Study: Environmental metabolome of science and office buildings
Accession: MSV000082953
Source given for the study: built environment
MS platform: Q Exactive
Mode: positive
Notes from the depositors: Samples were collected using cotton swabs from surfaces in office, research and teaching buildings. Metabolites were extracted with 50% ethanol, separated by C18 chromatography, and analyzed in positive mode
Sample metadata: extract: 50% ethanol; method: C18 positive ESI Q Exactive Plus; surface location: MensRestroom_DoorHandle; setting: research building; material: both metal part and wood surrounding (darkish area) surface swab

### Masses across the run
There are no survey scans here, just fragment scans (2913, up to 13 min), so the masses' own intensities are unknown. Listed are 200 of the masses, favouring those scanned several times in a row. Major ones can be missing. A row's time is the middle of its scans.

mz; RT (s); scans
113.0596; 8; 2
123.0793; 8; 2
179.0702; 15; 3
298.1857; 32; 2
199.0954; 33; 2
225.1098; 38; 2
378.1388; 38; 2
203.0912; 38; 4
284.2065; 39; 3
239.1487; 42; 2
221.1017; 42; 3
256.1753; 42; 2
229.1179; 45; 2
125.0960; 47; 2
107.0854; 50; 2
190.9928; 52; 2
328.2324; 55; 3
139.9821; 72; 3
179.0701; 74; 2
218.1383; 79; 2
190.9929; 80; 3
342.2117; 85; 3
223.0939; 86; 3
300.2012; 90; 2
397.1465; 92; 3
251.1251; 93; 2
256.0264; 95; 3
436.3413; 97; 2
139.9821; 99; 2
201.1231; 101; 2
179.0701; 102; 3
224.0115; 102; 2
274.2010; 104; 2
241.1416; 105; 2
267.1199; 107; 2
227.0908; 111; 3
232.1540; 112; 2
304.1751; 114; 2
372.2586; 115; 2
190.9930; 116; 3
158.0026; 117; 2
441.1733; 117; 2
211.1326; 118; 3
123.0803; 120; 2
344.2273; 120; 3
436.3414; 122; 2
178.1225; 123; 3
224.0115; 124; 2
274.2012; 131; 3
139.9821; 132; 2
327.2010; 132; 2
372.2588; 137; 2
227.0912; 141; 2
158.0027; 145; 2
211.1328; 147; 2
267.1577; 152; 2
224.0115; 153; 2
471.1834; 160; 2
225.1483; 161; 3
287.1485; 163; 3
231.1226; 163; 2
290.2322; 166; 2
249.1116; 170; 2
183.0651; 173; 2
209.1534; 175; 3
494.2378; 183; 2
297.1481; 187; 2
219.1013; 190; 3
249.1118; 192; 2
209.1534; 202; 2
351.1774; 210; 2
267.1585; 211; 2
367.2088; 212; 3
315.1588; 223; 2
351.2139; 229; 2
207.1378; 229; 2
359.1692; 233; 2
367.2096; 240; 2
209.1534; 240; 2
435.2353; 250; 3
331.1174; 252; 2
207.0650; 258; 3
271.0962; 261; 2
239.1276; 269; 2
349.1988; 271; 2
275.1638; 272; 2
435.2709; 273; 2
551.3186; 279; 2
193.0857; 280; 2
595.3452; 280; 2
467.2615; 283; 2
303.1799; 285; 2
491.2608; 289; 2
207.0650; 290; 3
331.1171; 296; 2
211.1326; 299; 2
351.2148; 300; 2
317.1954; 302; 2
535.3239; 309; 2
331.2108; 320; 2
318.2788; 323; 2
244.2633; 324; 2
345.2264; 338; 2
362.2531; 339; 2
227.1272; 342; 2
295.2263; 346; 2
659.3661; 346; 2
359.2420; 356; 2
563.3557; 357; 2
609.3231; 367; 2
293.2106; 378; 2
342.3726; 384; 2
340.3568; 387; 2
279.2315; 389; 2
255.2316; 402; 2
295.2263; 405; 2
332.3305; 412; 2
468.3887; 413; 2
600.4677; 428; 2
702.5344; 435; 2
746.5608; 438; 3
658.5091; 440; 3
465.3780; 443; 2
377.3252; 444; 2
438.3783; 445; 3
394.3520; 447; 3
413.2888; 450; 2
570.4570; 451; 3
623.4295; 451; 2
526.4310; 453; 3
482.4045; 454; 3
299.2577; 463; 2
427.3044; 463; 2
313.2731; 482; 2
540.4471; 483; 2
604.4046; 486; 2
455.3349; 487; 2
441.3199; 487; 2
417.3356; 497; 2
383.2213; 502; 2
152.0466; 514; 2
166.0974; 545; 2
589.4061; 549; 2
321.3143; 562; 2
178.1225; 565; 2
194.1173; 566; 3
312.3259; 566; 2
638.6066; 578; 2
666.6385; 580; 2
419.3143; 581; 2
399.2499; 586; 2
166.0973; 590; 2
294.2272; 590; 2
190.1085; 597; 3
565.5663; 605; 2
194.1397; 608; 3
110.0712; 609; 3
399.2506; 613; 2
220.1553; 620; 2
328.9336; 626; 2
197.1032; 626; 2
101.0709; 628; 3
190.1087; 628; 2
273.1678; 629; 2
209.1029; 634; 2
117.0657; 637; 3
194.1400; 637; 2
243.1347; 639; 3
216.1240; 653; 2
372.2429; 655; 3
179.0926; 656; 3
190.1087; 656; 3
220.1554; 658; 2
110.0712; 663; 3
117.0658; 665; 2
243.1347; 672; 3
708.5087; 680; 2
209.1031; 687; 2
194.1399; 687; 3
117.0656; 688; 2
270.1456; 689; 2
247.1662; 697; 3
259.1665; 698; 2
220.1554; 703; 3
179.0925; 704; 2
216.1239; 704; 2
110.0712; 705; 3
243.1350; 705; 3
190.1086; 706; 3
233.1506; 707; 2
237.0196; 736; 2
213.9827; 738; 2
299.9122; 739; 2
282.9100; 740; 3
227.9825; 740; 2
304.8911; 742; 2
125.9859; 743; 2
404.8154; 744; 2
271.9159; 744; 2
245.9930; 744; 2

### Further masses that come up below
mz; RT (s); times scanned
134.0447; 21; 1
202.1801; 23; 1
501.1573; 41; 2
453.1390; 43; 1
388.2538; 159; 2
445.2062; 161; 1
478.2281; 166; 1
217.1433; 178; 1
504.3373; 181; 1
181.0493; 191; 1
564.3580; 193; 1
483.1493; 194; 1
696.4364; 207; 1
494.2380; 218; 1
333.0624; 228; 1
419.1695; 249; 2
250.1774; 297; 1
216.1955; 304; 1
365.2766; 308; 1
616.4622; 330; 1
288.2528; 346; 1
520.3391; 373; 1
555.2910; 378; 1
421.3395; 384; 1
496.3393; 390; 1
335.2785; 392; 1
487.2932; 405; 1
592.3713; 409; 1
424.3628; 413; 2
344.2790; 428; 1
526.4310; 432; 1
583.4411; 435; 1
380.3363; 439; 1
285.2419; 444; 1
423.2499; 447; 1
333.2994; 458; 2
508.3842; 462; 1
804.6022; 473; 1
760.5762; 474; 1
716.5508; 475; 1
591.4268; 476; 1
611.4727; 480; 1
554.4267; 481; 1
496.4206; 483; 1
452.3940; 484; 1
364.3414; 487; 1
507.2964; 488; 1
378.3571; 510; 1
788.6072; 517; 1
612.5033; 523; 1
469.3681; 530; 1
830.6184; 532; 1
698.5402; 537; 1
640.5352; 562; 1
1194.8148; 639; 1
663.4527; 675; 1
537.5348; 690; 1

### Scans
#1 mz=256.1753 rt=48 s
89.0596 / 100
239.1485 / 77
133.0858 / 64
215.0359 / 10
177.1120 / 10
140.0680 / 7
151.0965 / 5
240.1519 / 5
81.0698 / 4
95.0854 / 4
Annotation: Tentatively pentaethylene glycol, OCCOCCOCCOCCOCCO (C10H22O6, [M+NH4]+).
Structure candidates for C10H22O6 [M+NH4]+, most likely first:
pentaethylene glycol, OCCOCCOCCOCCOCCO, p=0.63
none of these, p=0.37
Assigned peaks:
239.1485: C10H23O6+ loss of NH3
177.1120: C8H17O4+
151.0965: C6H15O4+
133.0858: C6H13O3+
95.0854: C7H11+
89.0596: C4H9O2+
81.0698: C6H9+

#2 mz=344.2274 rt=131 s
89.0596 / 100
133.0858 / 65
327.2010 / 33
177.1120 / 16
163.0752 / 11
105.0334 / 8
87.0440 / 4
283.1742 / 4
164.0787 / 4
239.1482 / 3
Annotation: heptaethylene glycol, OCCOCCOCCOCCOCCOCCOCCO; C14H30O8, [M+NH4]+. No standard was run.
Structure candidates for C14H30O8 [M+NH4]+, most likely first:
heptaethylene glycol, OCCOCCOCCOCCOCCOCCOCCO, p=0.95
none of these, p=0.05
Assigned peaks:
327.2010: C14H31O8+ loss of NH3
177.1120: C8H17O4+ (piece *CCOCCOCCOCCO)
163.0752: C10H11O2+
133.0858: C6H13O3+ (piece *CCOCCOCCO)
105.0334: C7H5O+
89.0596: C4H9O2+ (piece *CCOCCO)

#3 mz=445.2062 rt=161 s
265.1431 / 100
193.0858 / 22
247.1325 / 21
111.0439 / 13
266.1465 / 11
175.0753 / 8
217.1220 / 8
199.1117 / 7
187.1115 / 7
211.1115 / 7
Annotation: Level 2: C21H32O10 | [M+H]+ | CC(C=CC1(O)C2(C)COC1(C)CC(OC1OC(CO)C(O)C(O)C1O)C2)=CC(=O)O Isomers are not excluded.
Assigned peaks:
265.1431: C15H21O4+
247.1325: C15H19O3+
217.1220: C14H17O2+
211.1115: C15H15O+
199.1117: C14H15O+
193.0858: C11H13O3+
187.1115: C13H15O+
175.0753: C11H11O2+
111.0439: C6H7O2+

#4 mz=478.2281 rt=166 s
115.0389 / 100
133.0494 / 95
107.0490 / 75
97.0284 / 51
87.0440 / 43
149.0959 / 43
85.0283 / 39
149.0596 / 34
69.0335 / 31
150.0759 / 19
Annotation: [M+NH4]+ of C21H32O11; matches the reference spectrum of CC(CCc1ccc(O)cc1)OC1OC(COC2OCC(O)(CO)C2O)C(O)C(O)C1O. Regioisomers cannot be ruled out by MS2.
Assigned peaks:
150.0759: C5H12NO4+
149.0959: C10H13O+
149.0596: C9H9O2+
133.0494: C5H9O4+
115.0389: C5H7O3+
107.0490: C7H7O+
97.0284: C5H5O2+
87.0440: C4H7O2+
85.0283: C4H5O2+
69.0335: C4H5O+

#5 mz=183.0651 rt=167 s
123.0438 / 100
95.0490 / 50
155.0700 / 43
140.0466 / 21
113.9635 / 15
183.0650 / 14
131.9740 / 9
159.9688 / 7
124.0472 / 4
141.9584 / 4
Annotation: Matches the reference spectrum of Syringaldehyde. Formula C9H10O4, ion [M+H]+, structure COc1cc(C=O)cc(OC)c1O.
Assigned peaks:
183.0650: C9H11O4+ precursor
155.0700: C8H11O3+ loss of CO
140.0466: C7H8O3+•
123.0438: C7H7O2+ loss of C2H4O2
95.0490: C6H7O+ loss of C3H4O3

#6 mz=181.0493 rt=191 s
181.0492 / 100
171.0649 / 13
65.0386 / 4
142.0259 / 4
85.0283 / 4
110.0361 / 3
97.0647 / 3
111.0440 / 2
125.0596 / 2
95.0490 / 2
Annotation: Tentatively Syringic acid, COc1cc(C(=O)O)cc(OC)c1O (C9H10O5, [M+H-H2O]+).
Structure candidates for C9H10O5 [M+H-H2O]+, most likely first:
Syringic acid, COc1cc(C(=O)O)cc(OC)c1O, p=0.56
3-Hydroxy-4,5-dimethoxybenzoic acid, COc1cc(C(=O)O)cc(O)c1OC, p=0.05
none of these, p=0.39
Assigned peaks:
181.0492: C9H9O4+ precursor
142.0259: C6H6O4+•
125.0596: C7H9O2+ loss of C2O2
111.0440: C6H7O2+ loss of C3H2O2
110.0361: C6H6O2+•
97.0647: C6H9O+ loss of C3O3
95.0490: C6H7O+ loss of C3H2O3
85.0283: C4H5O2+ loss of C5H4O2
65.0386: C5H5+

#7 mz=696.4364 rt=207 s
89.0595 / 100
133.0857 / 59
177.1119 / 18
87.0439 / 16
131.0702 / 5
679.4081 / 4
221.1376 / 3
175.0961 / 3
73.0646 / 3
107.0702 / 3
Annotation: [M+NH4]+ of C30H62O16, probably HO-PEG15-OH, OCCOCCOCCOCCOCCOCCOCCOCCOCCOCCOCCOCCOCCOCCOCCO.
Structure candidates for C30H62O16 [M+NH4]+, most likely first:
HO-PEG15-OH, OCCOCCOCCOCCOCCOCCOCCOCCOCCOCCOCCOCCOCCOCCOCCO, p=0.89
none of these, p=0.11
Assigned peaks:
679.4081: C30H63O16+ loss of NH3
177.1119: C8H17O4+ (piece *CCOCCOCCOCCO)
133.0857: C6H13O3+ (piece *CCOCCOCCO)
131.0702: C6H11O3+
89.0595: C4H9O2+ (piece *CCOCCO)
87.0439: C4H7O2+

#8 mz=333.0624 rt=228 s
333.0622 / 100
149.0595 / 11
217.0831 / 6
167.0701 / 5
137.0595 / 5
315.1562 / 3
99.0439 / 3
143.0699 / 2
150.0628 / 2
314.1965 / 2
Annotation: [M+Na]+ of C12H14N4O4S, probably Sulfadimethoxine, COc1cc(NS(=O)(=O)c2ccc(N)cc2)nc(OC)n1. This ion alone may not settle the call.
Assigned peaks:
333.0622: C12H14N4NaO4S+ precursor
167.0701: C9H11O3+
149.0595: C9H9O2+
143.0699: C7H11O3+
137.0595: C8H9O2+
99.0439: C5H7O2+

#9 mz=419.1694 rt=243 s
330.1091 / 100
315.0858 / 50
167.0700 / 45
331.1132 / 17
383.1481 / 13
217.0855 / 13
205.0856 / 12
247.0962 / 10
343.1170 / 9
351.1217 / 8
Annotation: [M+H]+ of C22H26O8; probably syringaresinol, COc1cc(C2OCC3C(c4cc(OC)c(O)c(OC)c4)OCC23)cc(OC)c1O or a near isomer.
Structure candidates for C22H26O8 [M+H]+, most likely first:
syringaresinol, COc1cc(C2OCC3C(c4cc(OC)c(O)c(OC)c4)OCC23)cc(OC)c1O, p=0.34
none of these, p=0.66
Assigned peaks:
383.1481: C22H23O6+ loss of 2 H2O
351.1217: C21H19O5+
343.1170: C19H19O6+ loss of C3H8O2
330.1091: C18H18O6+•
315.0858: C17H15O6+
247.0962: C14H15O4+
217.0855: C13H13O3+
205.0856: C12H13O3+
167.0700: C9H11O3+

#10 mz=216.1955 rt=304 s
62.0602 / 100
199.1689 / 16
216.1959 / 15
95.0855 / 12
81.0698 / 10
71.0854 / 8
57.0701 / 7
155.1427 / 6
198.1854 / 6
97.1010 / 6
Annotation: Tentatively NAE 10:0, CCCCCCCCCC(=O)NCCO (C12H25NO2, [M+H]+).
Structure candidates for C12H25NO2 [M+H]+, most likely first:
NAE 10:0, CCCCCCCCCC(=O)NCCO, p=0.63
1-(2-hydroxyethylamino)dec-1-en-2-ol, CCCCCCCCC(O)=CNCCO, p=0.03
none of these, p=0.34
Assigned peaks:
216.1959: C12H26NO2+ precursor
199.1689: C12H23O2+ loss of NH3
198.1854: C12H24NO+ loss of H2O
155.1427: C10H19O+ loss of C2H7NO
97.1010: C7H13+
95.0855: C7H11+
81.0698: C6H9+
71.0854: C5H11+
62.0602: C2H8NO+
57.0701: C4H9+

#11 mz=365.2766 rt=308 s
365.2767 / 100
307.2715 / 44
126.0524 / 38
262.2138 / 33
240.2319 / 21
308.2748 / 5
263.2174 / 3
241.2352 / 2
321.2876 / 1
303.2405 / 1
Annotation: Lauramidopropyl betaine, CCCCCCCCCCCC(=O)NCCC[N+](C)(C)CC(=O)[O-] or a close isomer (C19H38N2O3, [M+Na]+). Likely class: Carboxylic acids and derivatives.
Assigned peaks:
365.2767: C19H38N2NaO3+ precursor
307.2715: C17H36N2NaO+ loss of C2H2O2
262.2138: C15H29NNaO+
240.2319: C15H30NO+
126.0524: C4H9NNaO2+

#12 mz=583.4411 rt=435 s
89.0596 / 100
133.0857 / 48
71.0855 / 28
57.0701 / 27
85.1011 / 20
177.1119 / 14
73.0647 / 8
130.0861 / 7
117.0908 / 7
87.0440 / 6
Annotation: [M+H]+ of C30H62O10; probably Polidocanol, CCCCCCCCCCCCOCCOCCOCCOCCOCCOCCOCCOCCOCCO or a near isomer.
Assigned peaks:
177.1119: C8H17O4+
133.0857: C6H13O3+
117.0908: C6H13O2+
89.0596: C4H9O2+
87.0440: C4H7O2+
85.1011: C6H13+
73.0647: C4H9O+
71.0855: C5H11+
57.0701: C4H9+

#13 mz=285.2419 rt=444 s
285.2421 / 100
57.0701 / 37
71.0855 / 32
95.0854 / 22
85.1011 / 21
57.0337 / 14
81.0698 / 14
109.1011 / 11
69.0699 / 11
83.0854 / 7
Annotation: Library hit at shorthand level: MG 14:0 | C17H34O4 | [M+H-H2O]+.
Assigned peaks:
285.2421: C17H33O3+ precursor
109.1011: C8H13+
95.0854: C7H11+
85.1011: C6H13+
83.0854: C6H11+
81.0698: C6H9+
71.0855: C5H11+
69.0699: C5H9+
57.0701: C4H9+
57.0337: C3H5O+

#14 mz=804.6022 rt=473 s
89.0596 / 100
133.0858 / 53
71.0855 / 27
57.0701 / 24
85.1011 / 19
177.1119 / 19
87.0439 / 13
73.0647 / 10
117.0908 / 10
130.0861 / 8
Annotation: Tentatively CCCCCCCCCCCCCCOCCOCCOCCOCCOCCOCCOCCOCCOCCOCCOCCOCCOCCO or a related isomer (C40H82O14, [M+NH4]+).
Assigned peaks:
177.1119: C8H17O4+
133.0858: C6H13O3+
117.0908: C6H13O2+
89.0596: C4H9O2+
87.0439: C4H7O2+
85.1011: C6H13+
73.0647: C4H9O+
71.0855: C5H11+
57.0701: C4H9+

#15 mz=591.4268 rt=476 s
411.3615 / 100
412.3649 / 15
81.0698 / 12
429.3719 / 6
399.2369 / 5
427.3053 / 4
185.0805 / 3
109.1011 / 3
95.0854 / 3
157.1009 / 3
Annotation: Tentatively CCC(CCC(C)C1CCC2C3C(=O)C=C4CC(OC5OC(CO)C(O)C(O)C5O)CCC4(C)C3CCC12C)C(C)C or a related isomer (C35H58O7, [M+H]+).
Assigned peaks:
429.3719: C29H49O2+
427.3053: C24H43O6+
411.3615: C29H47O+
399.2369: C21H35O7+
81.0698: C6H9+

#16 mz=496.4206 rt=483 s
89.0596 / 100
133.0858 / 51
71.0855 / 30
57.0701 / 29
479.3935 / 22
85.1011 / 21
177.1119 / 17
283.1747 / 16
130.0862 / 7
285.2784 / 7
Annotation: Tentatively 3,6,9,12,15,18-Hexaoxadotriacontan-1-ol, CCCCCCCCCCCCCCOCCOCCOCCOCCOCCOCCO or a related isomer (C26H54O7, [M+NH4]+).
Assigned peaks:
479.3935: C26H55O7+ loss of NH3
283.1747: C12H27O7+
85.1011: C6H13+
71.0855: C5H11+
57.0701: C4H9+

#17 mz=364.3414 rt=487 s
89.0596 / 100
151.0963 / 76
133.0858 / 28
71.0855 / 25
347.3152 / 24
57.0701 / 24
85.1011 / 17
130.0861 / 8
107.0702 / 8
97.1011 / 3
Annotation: Tentatively 2-[2-(2-tetradecoxyethoxy)ethoxy]ethanol, CCCCCCCCCCCCCCOCCOCCOCCO or a related isomer (C20H42O4, [M+NH4]+). Likely class: Organooxygen compounds.
Assigned peaks:
347.3152: C20H43O4+ loss of NH3
151.0963: C6H15O4+
107.0702: C4H11O3+
85.1011: C6H13+
71.0855: C5H11+
57.0701: C4H9+

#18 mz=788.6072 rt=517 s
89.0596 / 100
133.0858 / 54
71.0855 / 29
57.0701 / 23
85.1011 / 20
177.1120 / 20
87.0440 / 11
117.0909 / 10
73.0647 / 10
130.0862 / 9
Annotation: Tentatively CCCCCCCCCCCCCCCCOCCOCCOCCOCCOCCOCCOCCOCCOCCOCCOCCOCCO or a related isomer (C40H82O13, [M+NH4]+).
Structure candidates for C40H82O13 [M+NH4]+, most likely first:
CCCCCCCCCCCCCCCCOCCOCCOCCOCCOCCOCCOCCOCCOCCOCCOCCOCCO, p=0.38
CCCCCCCCC(CCCCCC)COCCOCCOCCOCCOCCOCCOCCOCCOCCOCCOCCOCCO, p=0.05
CCCCCCCCCCCCC(CC)COCCOCCOCCOCCOCCOCCOCCOCCOCCOCCOCCOCCO, p=0.04
none of these, p=0.53
Assigned peaks:
177.1120: C8H17O4+
133.0858: C6H13O3+
117.0909: C6H13O2+
89.0596: C4H9O2+
87.0440: C4H7O2+
85.1011: C6H13+
73.0647: C4H9O+
71.0855: C5H11+
57.0701: C4H9+

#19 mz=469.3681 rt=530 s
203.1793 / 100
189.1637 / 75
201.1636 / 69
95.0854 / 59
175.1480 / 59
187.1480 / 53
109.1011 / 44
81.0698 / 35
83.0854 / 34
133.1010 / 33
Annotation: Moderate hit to methyl betulonate, COC(=O)C12CCC(C(=C)C)C1C1CCC3C4(C)CCC(=O)C(C)(C)C4CCC3(C)C1(C)CC2; C31H48O3 as [M+H]+. The formula is firmer than the structure.
Assigned peaks:
203.1793: C15H23+
201.1636: C15H21+
189.1637: C14H21+
187.1480: C14H19+
175.1480: C13H19+
133.1010: C10H13+
109.1011: C8H13+
95.0854: C7H11+
83.0854: C6H11+
81.0698: C6H9+

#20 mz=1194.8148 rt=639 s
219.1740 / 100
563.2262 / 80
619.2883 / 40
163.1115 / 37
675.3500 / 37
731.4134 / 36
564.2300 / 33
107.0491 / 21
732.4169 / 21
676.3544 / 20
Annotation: [M+NH4]+ of C73H108O12, probably Antioxidant 1010, CC(C)(C)c1cc(CCC(=O)OCC(COC(=O)CCc2cc(C(C)(C)C)c(O)c(C(C)(C)C)c2)(COC(=O)CCc2cc(C(C)(C)C)c(O)c(C(C)(C)C)c2)COC(=O)CCc2cc(C(C)(C)C)c(O)c(C(C)(C)C)c2)cc(C(C)(C)C)c1O.
Structure candidates for C73H108O12 [M+NH4]+, most likely first:
Antioxidant 1010, CC(C)(C)c1cc(CCC(=O)OCC(COC(=O)CCc2cc(C(C)(C)C)c(O)c(C(C)(C)C)c2)(COC(=O)CCc2cc(C(C)(C)C)c(O)c(C(C)(C)C)c2)COC(=O)CCc2cc(C(C)(C)C)c(O)c(C(C)(C)C)c2)cc(C(C)(C)C)c1O, p=0.82
none of these, p=0.18
Assigned peaks:
731.4134: C44H59O9+
675.3500: C40H51O9+
219.1740: C15H23O+ (piece *Cc1cc(C(C)(C)C)c(O)c(C(C)(C)C)c1)
163.1115: C11H15O+
107.0491: C7H7O+ hydroxybenzyl

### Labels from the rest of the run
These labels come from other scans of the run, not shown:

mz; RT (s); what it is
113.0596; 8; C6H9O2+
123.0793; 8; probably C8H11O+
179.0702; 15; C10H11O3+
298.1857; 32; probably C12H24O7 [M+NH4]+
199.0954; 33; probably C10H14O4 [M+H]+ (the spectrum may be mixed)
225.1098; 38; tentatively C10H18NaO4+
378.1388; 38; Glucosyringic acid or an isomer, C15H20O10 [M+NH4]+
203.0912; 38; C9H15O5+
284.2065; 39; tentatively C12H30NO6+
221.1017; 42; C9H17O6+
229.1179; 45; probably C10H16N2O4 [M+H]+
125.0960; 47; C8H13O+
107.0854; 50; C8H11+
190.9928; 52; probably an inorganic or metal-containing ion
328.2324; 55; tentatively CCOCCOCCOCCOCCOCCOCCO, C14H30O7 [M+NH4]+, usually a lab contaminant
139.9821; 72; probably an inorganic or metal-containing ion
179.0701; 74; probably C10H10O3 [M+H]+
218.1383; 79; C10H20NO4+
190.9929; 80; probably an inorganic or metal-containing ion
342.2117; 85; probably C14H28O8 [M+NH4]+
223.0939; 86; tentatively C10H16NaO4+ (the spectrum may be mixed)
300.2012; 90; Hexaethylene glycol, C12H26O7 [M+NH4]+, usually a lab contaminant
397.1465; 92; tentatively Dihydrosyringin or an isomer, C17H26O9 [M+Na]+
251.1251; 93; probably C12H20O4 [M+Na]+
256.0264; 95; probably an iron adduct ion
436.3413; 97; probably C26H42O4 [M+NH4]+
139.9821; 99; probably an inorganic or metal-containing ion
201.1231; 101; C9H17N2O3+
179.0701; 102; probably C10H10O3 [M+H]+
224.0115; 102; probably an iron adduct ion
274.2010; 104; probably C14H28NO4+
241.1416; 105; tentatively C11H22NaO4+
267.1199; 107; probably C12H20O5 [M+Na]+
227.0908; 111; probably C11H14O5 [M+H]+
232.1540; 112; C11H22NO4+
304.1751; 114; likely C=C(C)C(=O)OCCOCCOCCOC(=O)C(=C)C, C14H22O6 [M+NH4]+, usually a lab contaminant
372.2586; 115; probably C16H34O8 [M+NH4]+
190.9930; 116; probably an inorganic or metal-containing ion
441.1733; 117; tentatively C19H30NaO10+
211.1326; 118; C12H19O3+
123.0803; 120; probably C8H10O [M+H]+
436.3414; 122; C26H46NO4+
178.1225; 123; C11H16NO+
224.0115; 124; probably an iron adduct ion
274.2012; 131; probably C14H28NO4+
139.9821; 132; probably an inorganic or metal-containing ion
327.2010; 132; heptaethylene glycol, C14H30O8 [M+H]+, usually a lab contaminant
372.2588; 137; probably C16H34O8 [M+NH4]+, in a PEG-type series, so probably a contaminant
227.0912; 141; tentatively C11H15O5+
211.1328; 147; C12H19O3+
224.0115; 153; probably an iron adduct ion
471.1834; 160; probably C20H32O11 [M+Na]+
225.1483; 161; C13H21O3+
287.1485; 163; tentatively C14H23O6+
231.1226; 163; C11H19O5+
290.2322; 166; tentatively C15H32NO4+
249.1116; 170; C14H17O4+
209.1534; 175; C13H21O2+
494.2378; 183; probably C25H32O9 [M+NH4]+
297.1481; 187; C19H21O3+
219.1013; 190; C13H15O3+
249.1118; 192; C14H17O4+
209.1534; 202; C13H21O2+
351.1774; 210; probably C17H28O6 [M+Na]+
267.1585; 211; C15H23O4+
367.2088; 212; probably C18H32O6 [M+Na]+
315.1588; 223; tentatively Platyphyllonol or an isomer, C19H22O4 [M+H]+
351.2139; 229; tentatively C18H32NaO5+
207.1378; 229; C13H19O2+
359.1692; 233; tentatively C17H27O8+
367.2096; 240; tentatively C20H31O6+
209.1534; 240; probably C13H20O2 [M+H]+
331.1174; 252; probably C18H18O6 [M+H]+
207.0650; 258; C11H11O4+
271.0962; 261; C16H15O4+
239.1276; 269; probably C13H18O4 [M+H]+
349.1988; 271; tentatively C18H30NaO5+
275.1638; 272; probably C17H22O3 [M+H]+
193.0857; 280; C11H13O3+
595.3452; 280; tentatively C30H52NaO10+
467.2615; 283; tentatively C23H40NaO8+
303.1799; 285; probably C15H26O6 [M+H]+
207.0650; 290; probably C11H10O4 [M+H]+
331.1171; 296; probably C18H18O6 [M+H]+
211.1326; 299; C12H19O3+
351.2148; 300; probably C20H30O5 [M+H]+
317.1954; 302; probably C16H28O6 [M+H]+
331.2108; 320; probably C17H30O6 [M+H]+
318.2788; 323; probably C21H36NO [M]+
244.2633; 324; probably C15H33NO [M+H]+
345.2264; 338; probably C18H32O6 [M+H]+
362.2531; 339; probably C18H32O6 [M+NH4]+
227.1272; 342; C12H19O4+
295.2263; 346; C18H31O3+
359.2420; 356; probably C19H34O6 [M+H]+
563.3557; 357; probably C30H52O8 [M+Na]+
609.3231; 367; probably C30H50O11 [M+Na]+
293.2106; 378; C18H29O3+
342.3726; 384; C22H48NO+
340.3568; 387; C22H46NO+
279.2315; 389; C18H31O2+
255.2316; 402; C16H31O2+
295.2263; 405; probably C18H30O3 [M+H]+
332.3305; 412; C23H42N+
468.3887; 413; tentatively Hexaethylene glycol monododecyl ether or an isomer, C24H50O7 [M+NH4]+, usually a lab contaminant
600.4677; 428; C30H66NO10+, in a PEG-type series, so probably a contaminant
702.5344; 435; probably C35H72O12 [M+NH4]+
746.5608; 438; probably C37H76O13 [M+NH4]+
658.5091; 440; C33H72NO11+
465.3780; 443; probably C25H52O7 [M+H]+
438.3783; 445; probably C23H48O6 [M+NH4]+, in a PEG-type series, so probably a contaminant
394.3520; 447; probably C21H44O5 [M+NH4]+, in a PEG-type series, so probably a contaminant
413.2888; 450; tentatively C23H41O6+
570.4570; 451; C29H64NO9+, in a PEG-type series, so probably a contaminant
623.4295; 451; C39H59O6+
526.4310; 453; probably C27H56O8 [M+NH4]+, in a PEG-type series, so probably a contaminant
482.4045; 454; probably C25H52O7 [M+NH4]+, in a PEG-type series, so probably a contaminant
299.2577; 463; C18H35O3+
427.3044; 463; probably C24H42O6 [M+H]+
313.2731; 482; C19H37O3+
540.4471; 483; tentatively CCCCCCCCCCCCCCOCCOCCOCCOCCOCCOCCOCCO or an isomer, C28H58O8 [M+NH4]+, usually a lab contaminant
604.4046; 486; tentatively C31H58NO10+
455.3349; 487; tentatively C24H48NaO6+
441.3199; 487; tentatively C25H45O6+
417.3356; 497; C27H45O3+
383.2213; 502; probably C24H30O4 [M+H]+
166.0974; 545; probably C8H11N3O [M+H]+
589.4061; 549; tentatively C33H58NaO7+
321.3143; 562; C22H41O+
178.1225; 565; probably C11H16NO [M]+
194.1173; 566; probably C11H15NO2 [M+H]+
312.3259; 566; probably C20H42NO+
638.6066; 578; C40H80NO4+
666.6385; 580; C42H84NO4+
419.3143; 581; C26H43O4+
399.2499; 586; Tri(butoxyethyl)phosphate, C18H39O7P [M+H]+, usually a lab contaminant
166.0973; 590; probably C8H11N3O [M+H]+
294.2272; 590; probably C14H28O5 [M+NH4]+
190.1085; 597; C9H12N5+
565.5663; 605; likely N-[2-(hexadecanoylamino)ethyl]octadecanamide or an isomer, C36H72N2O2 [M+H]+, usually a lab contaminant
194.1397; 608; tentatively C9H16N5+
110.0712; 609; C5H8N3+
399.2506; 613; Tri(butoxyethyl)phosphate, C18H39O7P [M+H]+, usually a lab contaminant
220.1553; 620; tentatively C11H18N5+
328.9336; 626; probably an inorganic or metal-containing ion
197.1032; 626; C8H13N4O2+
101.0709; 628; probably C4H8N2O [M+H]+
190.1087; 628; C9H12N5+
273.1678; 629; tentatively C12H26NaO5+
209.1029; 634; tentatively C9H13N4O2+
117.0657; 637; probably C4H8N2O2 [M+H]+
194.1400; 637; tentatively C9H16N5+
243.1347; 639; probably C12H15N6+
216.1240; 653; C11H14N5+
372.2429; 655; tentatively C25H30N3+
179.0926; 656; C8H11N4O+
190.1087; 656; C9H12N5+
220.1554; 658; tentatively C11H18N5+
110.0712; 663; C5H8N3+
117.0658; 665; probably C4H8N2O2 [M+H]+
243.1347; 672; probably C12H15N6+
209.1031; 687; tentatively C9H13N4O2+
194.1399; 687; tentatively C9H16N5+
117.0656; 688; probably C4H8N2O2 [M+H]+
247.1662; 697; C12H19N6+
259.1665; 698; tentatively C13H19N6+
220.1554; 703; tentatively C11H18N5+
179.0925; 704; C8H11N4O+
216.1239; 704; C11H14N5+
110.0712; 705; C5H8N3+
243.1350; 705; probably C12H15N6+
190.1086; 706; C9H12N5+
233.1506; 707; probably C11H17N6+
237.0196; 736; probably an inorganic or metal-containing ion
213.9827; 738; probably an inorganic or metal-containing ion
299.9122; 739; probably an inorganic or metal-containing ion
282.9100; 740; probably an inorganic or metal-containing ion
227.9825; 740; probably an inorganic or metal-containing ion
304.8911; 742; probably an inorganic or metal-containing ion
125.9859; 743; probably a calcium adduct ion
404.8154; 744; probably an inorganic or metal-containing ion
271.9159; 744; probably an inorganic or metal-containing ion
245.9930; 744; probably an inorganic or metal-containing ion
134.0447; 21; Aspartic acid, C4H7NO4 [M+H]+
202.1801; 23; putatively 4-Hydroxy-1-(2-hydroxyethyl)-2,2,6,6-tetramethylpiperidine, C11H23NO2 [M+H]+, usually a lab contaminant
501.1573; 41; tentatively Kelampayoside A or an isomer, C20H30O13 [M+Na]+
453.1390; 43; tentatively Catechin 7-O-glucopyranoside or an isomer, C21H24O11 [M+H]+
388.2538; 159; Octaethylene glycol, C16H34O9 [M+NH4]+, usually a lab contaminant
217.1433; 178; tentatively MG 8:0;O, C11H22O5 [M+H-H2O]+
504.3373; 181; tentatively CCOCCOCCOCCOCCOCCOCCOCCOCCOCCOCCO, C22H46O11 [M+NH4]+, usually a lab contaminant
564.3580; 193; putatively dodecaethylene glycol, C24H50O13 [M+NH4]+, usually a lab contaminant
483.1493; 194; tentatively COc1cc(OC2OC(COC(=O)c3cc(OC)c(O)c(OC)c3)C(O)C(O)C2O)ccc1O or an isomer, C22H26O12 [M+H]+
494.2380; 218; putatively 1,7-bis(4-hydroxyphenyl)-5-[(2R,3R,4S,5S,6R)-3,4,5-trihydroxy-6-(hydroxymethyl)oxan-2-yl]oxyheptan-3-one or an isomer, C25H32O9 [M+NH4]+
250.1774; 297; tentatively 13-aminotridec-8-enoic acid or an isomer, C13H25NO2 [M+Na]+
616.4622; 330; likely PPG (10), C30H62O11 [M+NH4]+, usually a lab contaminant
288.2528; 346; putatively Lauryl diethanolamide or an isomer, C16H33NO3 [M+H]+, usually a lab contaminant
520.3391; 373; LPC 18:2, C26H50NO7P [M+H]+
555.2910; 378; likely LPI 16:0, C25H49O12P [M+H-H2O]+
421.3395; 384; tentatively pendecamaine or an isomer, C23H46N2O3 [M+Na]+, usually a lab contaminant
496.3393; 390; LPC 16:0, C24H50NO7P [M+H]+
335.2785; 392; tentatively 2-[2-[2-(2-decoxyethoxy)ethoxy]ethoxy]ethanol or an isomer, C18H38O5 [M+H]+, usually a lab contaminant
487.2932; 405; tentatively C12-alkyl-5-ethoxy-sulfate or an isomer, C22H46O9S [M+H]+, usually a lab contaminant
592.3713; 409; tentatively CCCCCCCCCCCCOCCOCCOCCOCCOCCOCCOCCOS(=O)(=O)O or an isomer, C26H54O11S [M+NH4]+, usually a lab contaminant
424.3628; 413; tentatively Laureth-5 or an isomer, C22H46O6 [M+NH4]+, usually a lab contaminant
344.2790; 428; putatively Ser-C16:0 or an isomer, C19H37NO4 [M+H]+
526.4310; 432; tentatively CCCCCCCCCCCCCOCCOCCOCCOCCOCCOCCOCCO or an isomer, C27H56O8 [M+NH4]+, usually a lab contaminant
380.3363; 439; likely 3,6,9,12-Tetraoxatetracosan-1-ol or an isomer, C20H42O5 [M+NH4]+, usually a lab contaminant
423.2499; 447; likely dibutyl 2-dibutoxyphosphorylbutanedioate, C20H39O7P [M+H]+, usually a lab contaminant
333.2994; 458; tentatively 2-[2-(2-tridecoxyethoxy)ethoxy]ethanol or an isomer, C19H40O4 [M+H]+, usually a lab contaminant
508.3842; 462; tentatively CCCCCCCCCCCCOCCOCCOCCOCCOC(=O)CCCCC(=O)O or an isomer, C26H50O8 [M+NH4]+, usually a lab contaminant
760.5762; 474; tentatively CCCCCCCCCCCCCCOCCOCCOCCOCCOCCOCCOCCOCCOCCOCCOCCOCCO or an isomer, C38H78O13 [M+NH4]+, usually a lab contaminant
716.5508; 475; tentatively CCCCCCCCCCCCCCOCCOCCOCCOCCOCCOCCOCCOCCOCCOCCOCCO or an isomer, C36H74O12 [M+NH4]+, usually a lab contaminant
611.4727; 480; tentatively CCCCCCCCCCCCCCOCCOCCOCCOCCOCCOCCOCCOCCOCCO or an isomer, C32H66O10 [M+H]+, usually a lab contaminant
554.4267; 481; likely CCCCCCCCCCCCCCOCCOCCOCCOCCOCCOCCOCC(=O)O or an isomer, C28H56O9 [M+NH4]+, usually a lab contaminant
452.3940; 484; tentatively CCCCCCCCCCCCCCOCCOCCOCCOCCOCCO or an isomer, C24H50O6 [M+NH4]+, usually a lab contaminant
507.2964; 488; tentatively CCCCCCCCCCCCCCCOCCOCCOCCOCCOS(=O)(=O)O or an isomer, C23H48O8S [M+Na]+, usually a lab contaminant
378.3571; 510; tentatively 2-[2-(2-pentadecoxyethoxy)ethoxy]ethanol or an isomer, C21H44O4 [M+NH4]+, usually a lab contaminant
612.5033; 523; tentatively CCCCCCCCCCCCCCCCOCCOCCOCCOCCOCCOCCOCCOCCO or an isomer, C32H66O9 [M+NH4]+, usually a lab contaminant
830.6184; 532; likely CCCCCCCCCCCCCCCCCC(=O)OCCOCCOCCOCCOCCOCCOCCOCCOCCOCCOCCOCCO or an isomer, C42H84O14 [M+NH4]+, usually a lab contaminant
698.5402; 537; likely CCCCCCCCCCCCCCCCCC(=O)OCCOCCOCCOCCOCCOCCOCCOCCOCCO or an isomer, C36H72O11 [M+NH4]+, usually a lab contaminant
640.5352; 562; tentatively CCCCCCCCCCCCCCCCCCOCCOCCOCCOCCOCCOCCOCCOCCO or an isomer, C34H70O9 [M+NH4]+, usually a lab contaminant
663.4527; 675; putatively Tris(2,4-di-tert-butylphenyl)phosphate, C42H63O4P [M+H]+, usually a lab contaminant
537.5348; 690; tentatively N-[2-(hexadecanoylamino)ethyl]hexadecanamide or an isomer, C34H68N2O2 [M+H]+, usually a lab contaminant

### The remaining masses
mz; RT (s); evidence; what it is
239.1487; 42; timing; probably [M+H]+ of the molecule that gives 256.1753 (tentatively pentaethylene glycol), usually a lab contaminant
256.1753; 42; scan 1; tentatively pentaethylene glycol, C10H22O6 [M+NH4]+, usually a lab contaminant
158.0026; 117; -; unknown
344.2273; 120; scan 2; heptaethylene glycol, C14H30O8 [M+NH4]+, usually a lab contaminant
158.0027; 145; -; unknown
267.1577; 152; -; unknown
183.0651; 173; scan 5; putatively Syringaldehyde, C9H10O4 [M+H]+
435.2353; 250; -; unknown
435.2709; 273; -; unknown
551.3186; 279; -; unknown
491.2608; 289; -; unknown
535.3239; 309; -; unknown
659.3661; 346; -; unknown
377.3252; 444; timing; probably [M+H]+ of the molecule that gives 394.3520 (C21H44O5), in a PEG-type series, so probably a contaminant
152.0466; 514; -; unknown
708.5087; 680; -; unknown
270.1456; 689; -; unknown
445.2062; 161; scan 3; putatively CC(C=CC1(O)C2(C)COC1(C)CC(OC1OC(CO)C(O)C(O)C1O)C2)=CC(=O)O or an isomer, C21H32O10 [M+H]+
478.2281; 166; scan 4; putatively CC(CCc1ccc(O)cc1)OC1OC(COC2OCC(O)(CO)C2O)C(O)C(O)C1O or an isomer, C21H32O11 [M+NH4]+
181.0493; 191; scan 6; tentatively Syringic acid, C9H10O5 [M+H-H2O]+
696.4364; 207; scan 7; likely HO-PEG15-OH, C30H62O16 [M+NH4]+, usually a lab contaminant
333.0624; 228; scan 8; likely Sulfadimethoxine, C12H14N4O4S [M+Na]+, often an added standard
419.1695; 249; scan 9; likely syringaresinol or an isomer, C22H26O8 [M+H]+
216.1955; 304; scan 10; tentatively NAE 10:0, C12H25NO2 [M+H]+
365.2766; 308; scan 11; Lauramidopropyl betaine or an isomer, C19H38N2O3 [M+Na]+, usually a lab contaminant
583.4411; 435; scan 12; likely Polidocanol or an isomer, C30H62O10 [M+H]+, usually a lab contaminant
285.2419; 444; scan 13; putatively MG 14:0, C17H34O4 [M+H-H2O]+
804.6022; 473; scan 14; tentatively CCCCCCCCCCCCCCOCCOCCOCCOCCOCCOCCOCCOCCOCCOCCOCCOCCOCCO or an isomer, C40H82O14 [M+NH4]+, usually a lab contaminant
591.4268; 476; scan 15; tentatively CCC(CCC(C)C1CCC2C3C(=O)C=C4CC(OC5OC(CO)C(O)C(O)C5O)CCC4(C)C3CCC12C)C(C)C or an isomer, C35H58O7 [M+H]+
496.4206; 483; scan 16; tentatively 3,6,9,12,15,18-Hexaoxadotriacontan-1-ol or an isomer, C26H54O7 [M+NH4]+, usually a lab contaminant
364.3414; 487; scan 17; tentatively 2-[2-(2-tetradecoxyethoxy)ethoxy]ethanol or an isomer, C20H42O4 [M+NH4]+, usually a lab contaminant
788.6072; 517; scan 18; tentatively CCCCCCCCCCCCCCCCOCCOCCOCCOCCOCCOCCOCCOCCOCCOCCOCCOCCO or an isomer, C40H82O13 [M+NH4]+, usually a lab contaminant
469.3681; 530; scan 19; tentatively methyl betulonate or an isomer, C31H48O3 [M+H]+
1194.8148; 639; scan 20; likely Antioxidant 1010, C73H108O12 [M+NH4]+, usually a lab contaminant

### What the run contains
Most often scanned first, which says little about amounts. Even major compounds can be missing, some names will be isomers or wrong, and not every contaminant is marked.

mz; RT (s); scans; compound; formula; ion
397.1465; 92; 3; tentatively Dihydrosyringin or an isomer; C17H26O9; [M+Na]+
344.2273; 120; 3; heptaethylene glycol, usually a lab contaminant; C14H30O8; [M+NH4]+
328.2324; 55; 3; tentatively CCOCCOCCOCCOCCOCCOCCO, usually a lab contaminant; C14H30O7; [M+NH4]+
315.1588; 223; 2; tentatively Platyphyllonol or an isomer; C19H22O4; [M+H]+
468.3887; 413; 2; tentatively Hexaethylene glycol monododecyl ether or an isomer, usually a lab contaminant; C24H50O7; [M+NH4]+
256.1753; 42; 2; tentatively pentaethylene glycol, usually a lab contaminant; C10H22O6; [M+NH4]+
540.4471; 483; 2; tentatively CCCCCCCCCCCCCCOCCOCCOCCOCCOCCOCCOCCO or an isomer, usually a lab contaminant; C28H58O8; [M+NH4]+
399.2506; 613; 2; Tri(butoxyethyl)phosphate, usually a lab contaminant; C18H39O7P; [M+H]+
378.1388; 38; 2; Glucosyringic acid or an isomer; C15H20O10; [M+NH4]+
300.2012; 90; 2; Hexaethylene glycol, usually a lab contaminant; C12H26O7; [M+NH4]+
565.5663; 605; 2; likely N-[2-(hexadecanoylamino)ethyl]octadecanamide or an isomer, usually a lab contaminant; C36H72N2O2; [M+H]+
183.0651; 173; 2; putatively Syringaldehyde; C9H10O4; [M+H]+
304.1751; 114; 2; likely C=C(C)C(=O)OCCOCCOCCOC(=O)C(=C)C, usually a lab contaminant; C14H22O6; [M+NH4]+
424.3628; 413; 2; tentatively Laureth-5 or an isomer, usually a lab contaminant; C22H46O6; [M+NH4]+
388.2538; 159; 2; Octaethylene glycol, usually a lab contaminant; C16H34O9; [M+NH4]+
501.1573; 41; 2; tentatively Kelampayoside A or an isomer; C20H30O13; [M+Na]+
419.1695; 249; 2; likely syringaresinol or an isomer; C22H26O8; [M+H]+
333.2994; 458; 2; tentatively 2-[2-(2-tridecoxyethoxy)ethoxy]ethanol or an isomer, usually a lab contaminant; C19H40O4; [M+H]+
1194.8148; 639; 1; likely Antioxidant 1010, usually a lab contaminant; C73H108O12; [M+NH4]+
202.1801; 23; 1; putatively 4-Hydroxy-1-(2-hydroxyethyl)-2,2,6,6-tetramethylpiperidine, usually a lab contaminant; C11H23NO2; [M+H]+
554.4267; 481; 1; likely CCCCCCCCCCCCCCOCCOCCOCCOCCOCCOCCOCC(=O)O or an isomer, usually a lab contaminant; C28H56O9; [M+NH4]+
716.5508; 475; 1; tentatively CCCCCCCCCCCCCCOCCOCCOCCOCCOCCOCCOCCOCCOCCOCCOCCO or an isomer, usually a lab contaminant; C36H74O12; [M+NH4]+
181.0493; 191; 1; tentatively Syringic acid; C9H10O5; [M+H-H2O]+
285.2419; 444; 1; putatively MG 14:0; C17H34O4; [M+H-H2O]+
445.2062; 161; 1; putatively CC(C=CC1(O)C2(C)COC1(C)CC(OC1OC(CO)C(O)C(O)C1O)C2)=CC(=O)O or an isomer; C21H32O10; [M+H]+
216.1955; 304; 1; tentatively NAE 10:0; C12H25NO2; [M+H]+
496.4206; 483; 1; tentatively 3,6,9,12,15,18-Hexaoxadotriacontan-1-ol or an isomer, usually a lab contaminant; C26H54O7; [M+NH4]+
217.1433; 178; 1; tentatively MG 8:0;O; C11H22O5; [M+H-H2O]+
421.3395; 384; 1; tentatively pendecamaine or an isomer, usually a lab contaminant; C23H46N2O3; [M+Na]+
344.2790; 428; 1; putatively Ser-C16:0 or an isomer; C19H37NO4; [M+H]+
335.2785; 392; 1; tentatively 2-[2-[2-(2-decoxyethoxy)ethoxy]ethoxy]ethanol or an isomer, usually a lab contaminant; C18H38O5; [M+H]+
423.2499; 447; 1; likely dibutyl 2-dibutoxyphosphorylbutanedioate, usually a lab contaminant; C20H39O7P; [M+H]+
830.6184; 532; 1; likely CCCCCCCCCCCCCCCCCC(=O)OCCOCCOCCOCCOCCOCCOCCOCCOCCOCCOCCOCCO or an isomer, usually a lab contaminant; C42H84O14; [M+NH4]+
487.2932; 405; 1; tentatively C12-alkyl-5-ethoxy-sulfate or an isomer, usually a lab contaminant; C22H46O9S; [M+H]+
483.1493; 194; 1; tentatively COc1cc(OC2OC(COC(=O)c3cc(OC)c(O)c(OC)c3)C(O)C(O)C2O)ccc1O or an isomer; C22H26O12; [M+H]+
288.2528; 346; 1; putatively Lauryl diethanolamide or an isomer, usually a lab contaminant; C16H33NO3; [M+H]+
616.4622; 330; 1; likely PPG (10), usually a lab contaminant; C30H62O11; [M+NH4]+
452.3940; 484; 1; tentatively CCCCCCCCCCCCCCOCCOCCOCCOCCOCCO or an isomer, usually a lab contaminant; C24H50O6; [M+NH4]+
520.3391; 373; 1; LPC 18:2; C26H50NO7P; [M+H]+
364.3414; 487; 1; tentatively 2-[2-(2-tetradecoxyethoxy)ethoxy]ethanol or an isomer, usually a lab contaminant; C20H42O4; [M+NH4]+
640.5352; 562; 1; tentatively CCCCCCCCCCCCCCCCCCOCCOCCOCCOCCOCCOCCOCCOCCO or an isomer, usually a lab contaminant; C34H70O9; [M+NH4]+
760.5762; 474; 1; tentatively CCCCCCCCCCCCCCOCCOCCOCCOCCOCCOCCOCCOCCOCCOCCOCCOCCO or an isomer, usually a lab contaminant; C38H78O13; [M+NH4]+
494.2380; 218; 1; putatively 1,7-bis(4-hydroxyphenyl)-5-[(2R,3R,4S,5S,6R)-3,4,5-trihydroxy-6-(hydroxymethyl)oxan-2-yl]oxyheptan-3-one or an isomer; C25H32O9; [M+NH4]+
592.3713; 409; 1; tentatively CCCCCCCCCCCCOCCOCCOCCOCCOCCOCCOCCOS(=O)(=O)O or an isomer, usually a lab contaminant; C26H54O11S; [M+NH4]+
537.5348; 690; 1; tentatively N-[2-(hexadecanoylamino)ethyl]hexadecanamide or an isomer, usually a lab contaminant; C34H68N2O2; [M+H]+
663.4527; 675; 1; putatively Tris(2,4-di-tert-butylphenyl)phosphate, usually a lab contaminant; C42H63O4P; [M+H]+
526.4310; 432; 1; tentatively CCCCCCCCCCCCCOCCOCCOCCOCCOCCOCCOCCO or an isomer, usually a lab contaminant; C27H56O8; [M+NH4]+
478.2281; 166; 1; putatively CC(CCc1ccc(O)cc1)OC1OC(COC2OCC(O)(CO)C2O)C(O)C(O)C1O or an isomer; C21H32O11; [M+NH4]+
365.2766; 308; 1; Lauramidopropyl betaine or an isomer, usually a lab contaminant; C19H38N2O3; [M+Na]+
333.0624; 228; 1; likely Sulfadimethoxine, often an added standard; C12H14N4O4S; [M+Na]+
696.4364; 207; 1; likely HO-PEG15-OH, usually a lab contaminant; C30H62O16; [M+NH4]+
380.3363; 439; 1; likely 3,6,9,12-Tetraoxatetracosan-1-ol or an isomer, usually a lab contaminant; C20H42O5; [M+NH4]+
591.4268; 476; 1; tentatively CCC(CCC(C)C1CCC2C3C(=O)C=C4CC(OC5OC(CO)C(O)C(O)C5O)CCC4(C)C3CCC12C)C(C)C or an isomer; C35H58O7; [M+H]+
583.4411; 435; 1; likely Polidocanol or an isomer, usually a lab contaminant; C30H62O10; [M+H]+
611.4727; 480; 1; tentatively CCCCCCCCCCCCCCOCCOCCOCCOCCOCCOCCOCCOCCOCCO or an isomer, usually a lab contaminant; C32H66O10; [M+H]+
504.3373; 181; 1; tentatively CCOCCOCCOCCOCCOCCOCCOCCOCCOCCOCCO, usually a lab contaminant; C22H46O11; [M+NH4]+
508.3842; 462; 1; tentatively CCCCCCCCCCCCOCCOCCOCCOCCOC(=O)CCCCC(=O)O or an isomer, usually a lab contaminant; C26H50O8; [M+NH4]+
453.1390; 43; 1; tentatively Catechin 7-O-glucopyranoside or an isomer; C21H24O11; [M+H]+
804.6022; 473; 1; tentatively CCCCCCCCCCCCCCOCCOCCOCCOCCOCCOCCOCCOCCOCCOCCOCCOCCOCCO or an isomer, usually a lab contaminant; C40H82O14; [M+NH4]+
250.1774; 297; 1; tentatively 13-aminotridec-8-enoic acid or an isomer; C13H25NO2; [M+Na]+
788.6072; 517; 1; tentatively CCCCCCCCCCCCCCCCOCCOCCOCCOCCOCCOCCOCCOCCOCCOCCOCCOCCO or an isomer, usually a lab contaminant; C40H82O13; [M+NH4]+
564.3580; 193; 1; putatively dodecaethylene glycol, usually a lab contaminant; C24H50O13; [M+NH4]+
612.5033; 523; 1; tentatively CCCCCCCCCCCCCCCCOCCOCCOCCOCCOCCOCCOCCOCCO or an isomer, usually a lab contaminant; C32H66O9; [M+NH4]+
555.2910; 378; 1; likely LPI 16:0; C25H49O12P; [M+H-H2O]+
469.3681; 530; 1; tentatively methyl betulonate or an isomer; C31H48O3; [M+H]+
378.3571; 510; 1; tentatively 2-[2-(2-pentadecoxyethoxy)ethoxy]ethanol or an isomer, usually a lab contaminant; C21H44O4; [M+NH4]+
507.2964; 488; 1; tentatively CCCCCCCCCCCCCCCOCCOCCOCCOCCOS(=O)(=O)O or an isomer, usually a lab contaminant; C23H48O8S; [M+Na]+
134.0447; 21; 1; Aspartic acid; C4H7NO4; [M+H]+
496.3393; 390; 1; LPC 16:0; C24H50NO7P; [M+H]+
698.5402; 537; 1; likely CCCCCCCCCCCCCCCCCC(=O)OCCOCCOCCOCCOCCOCCOCCOCCOCCO or an isomer, usually a lab contaminant; C36H72O11; [M+NH4]+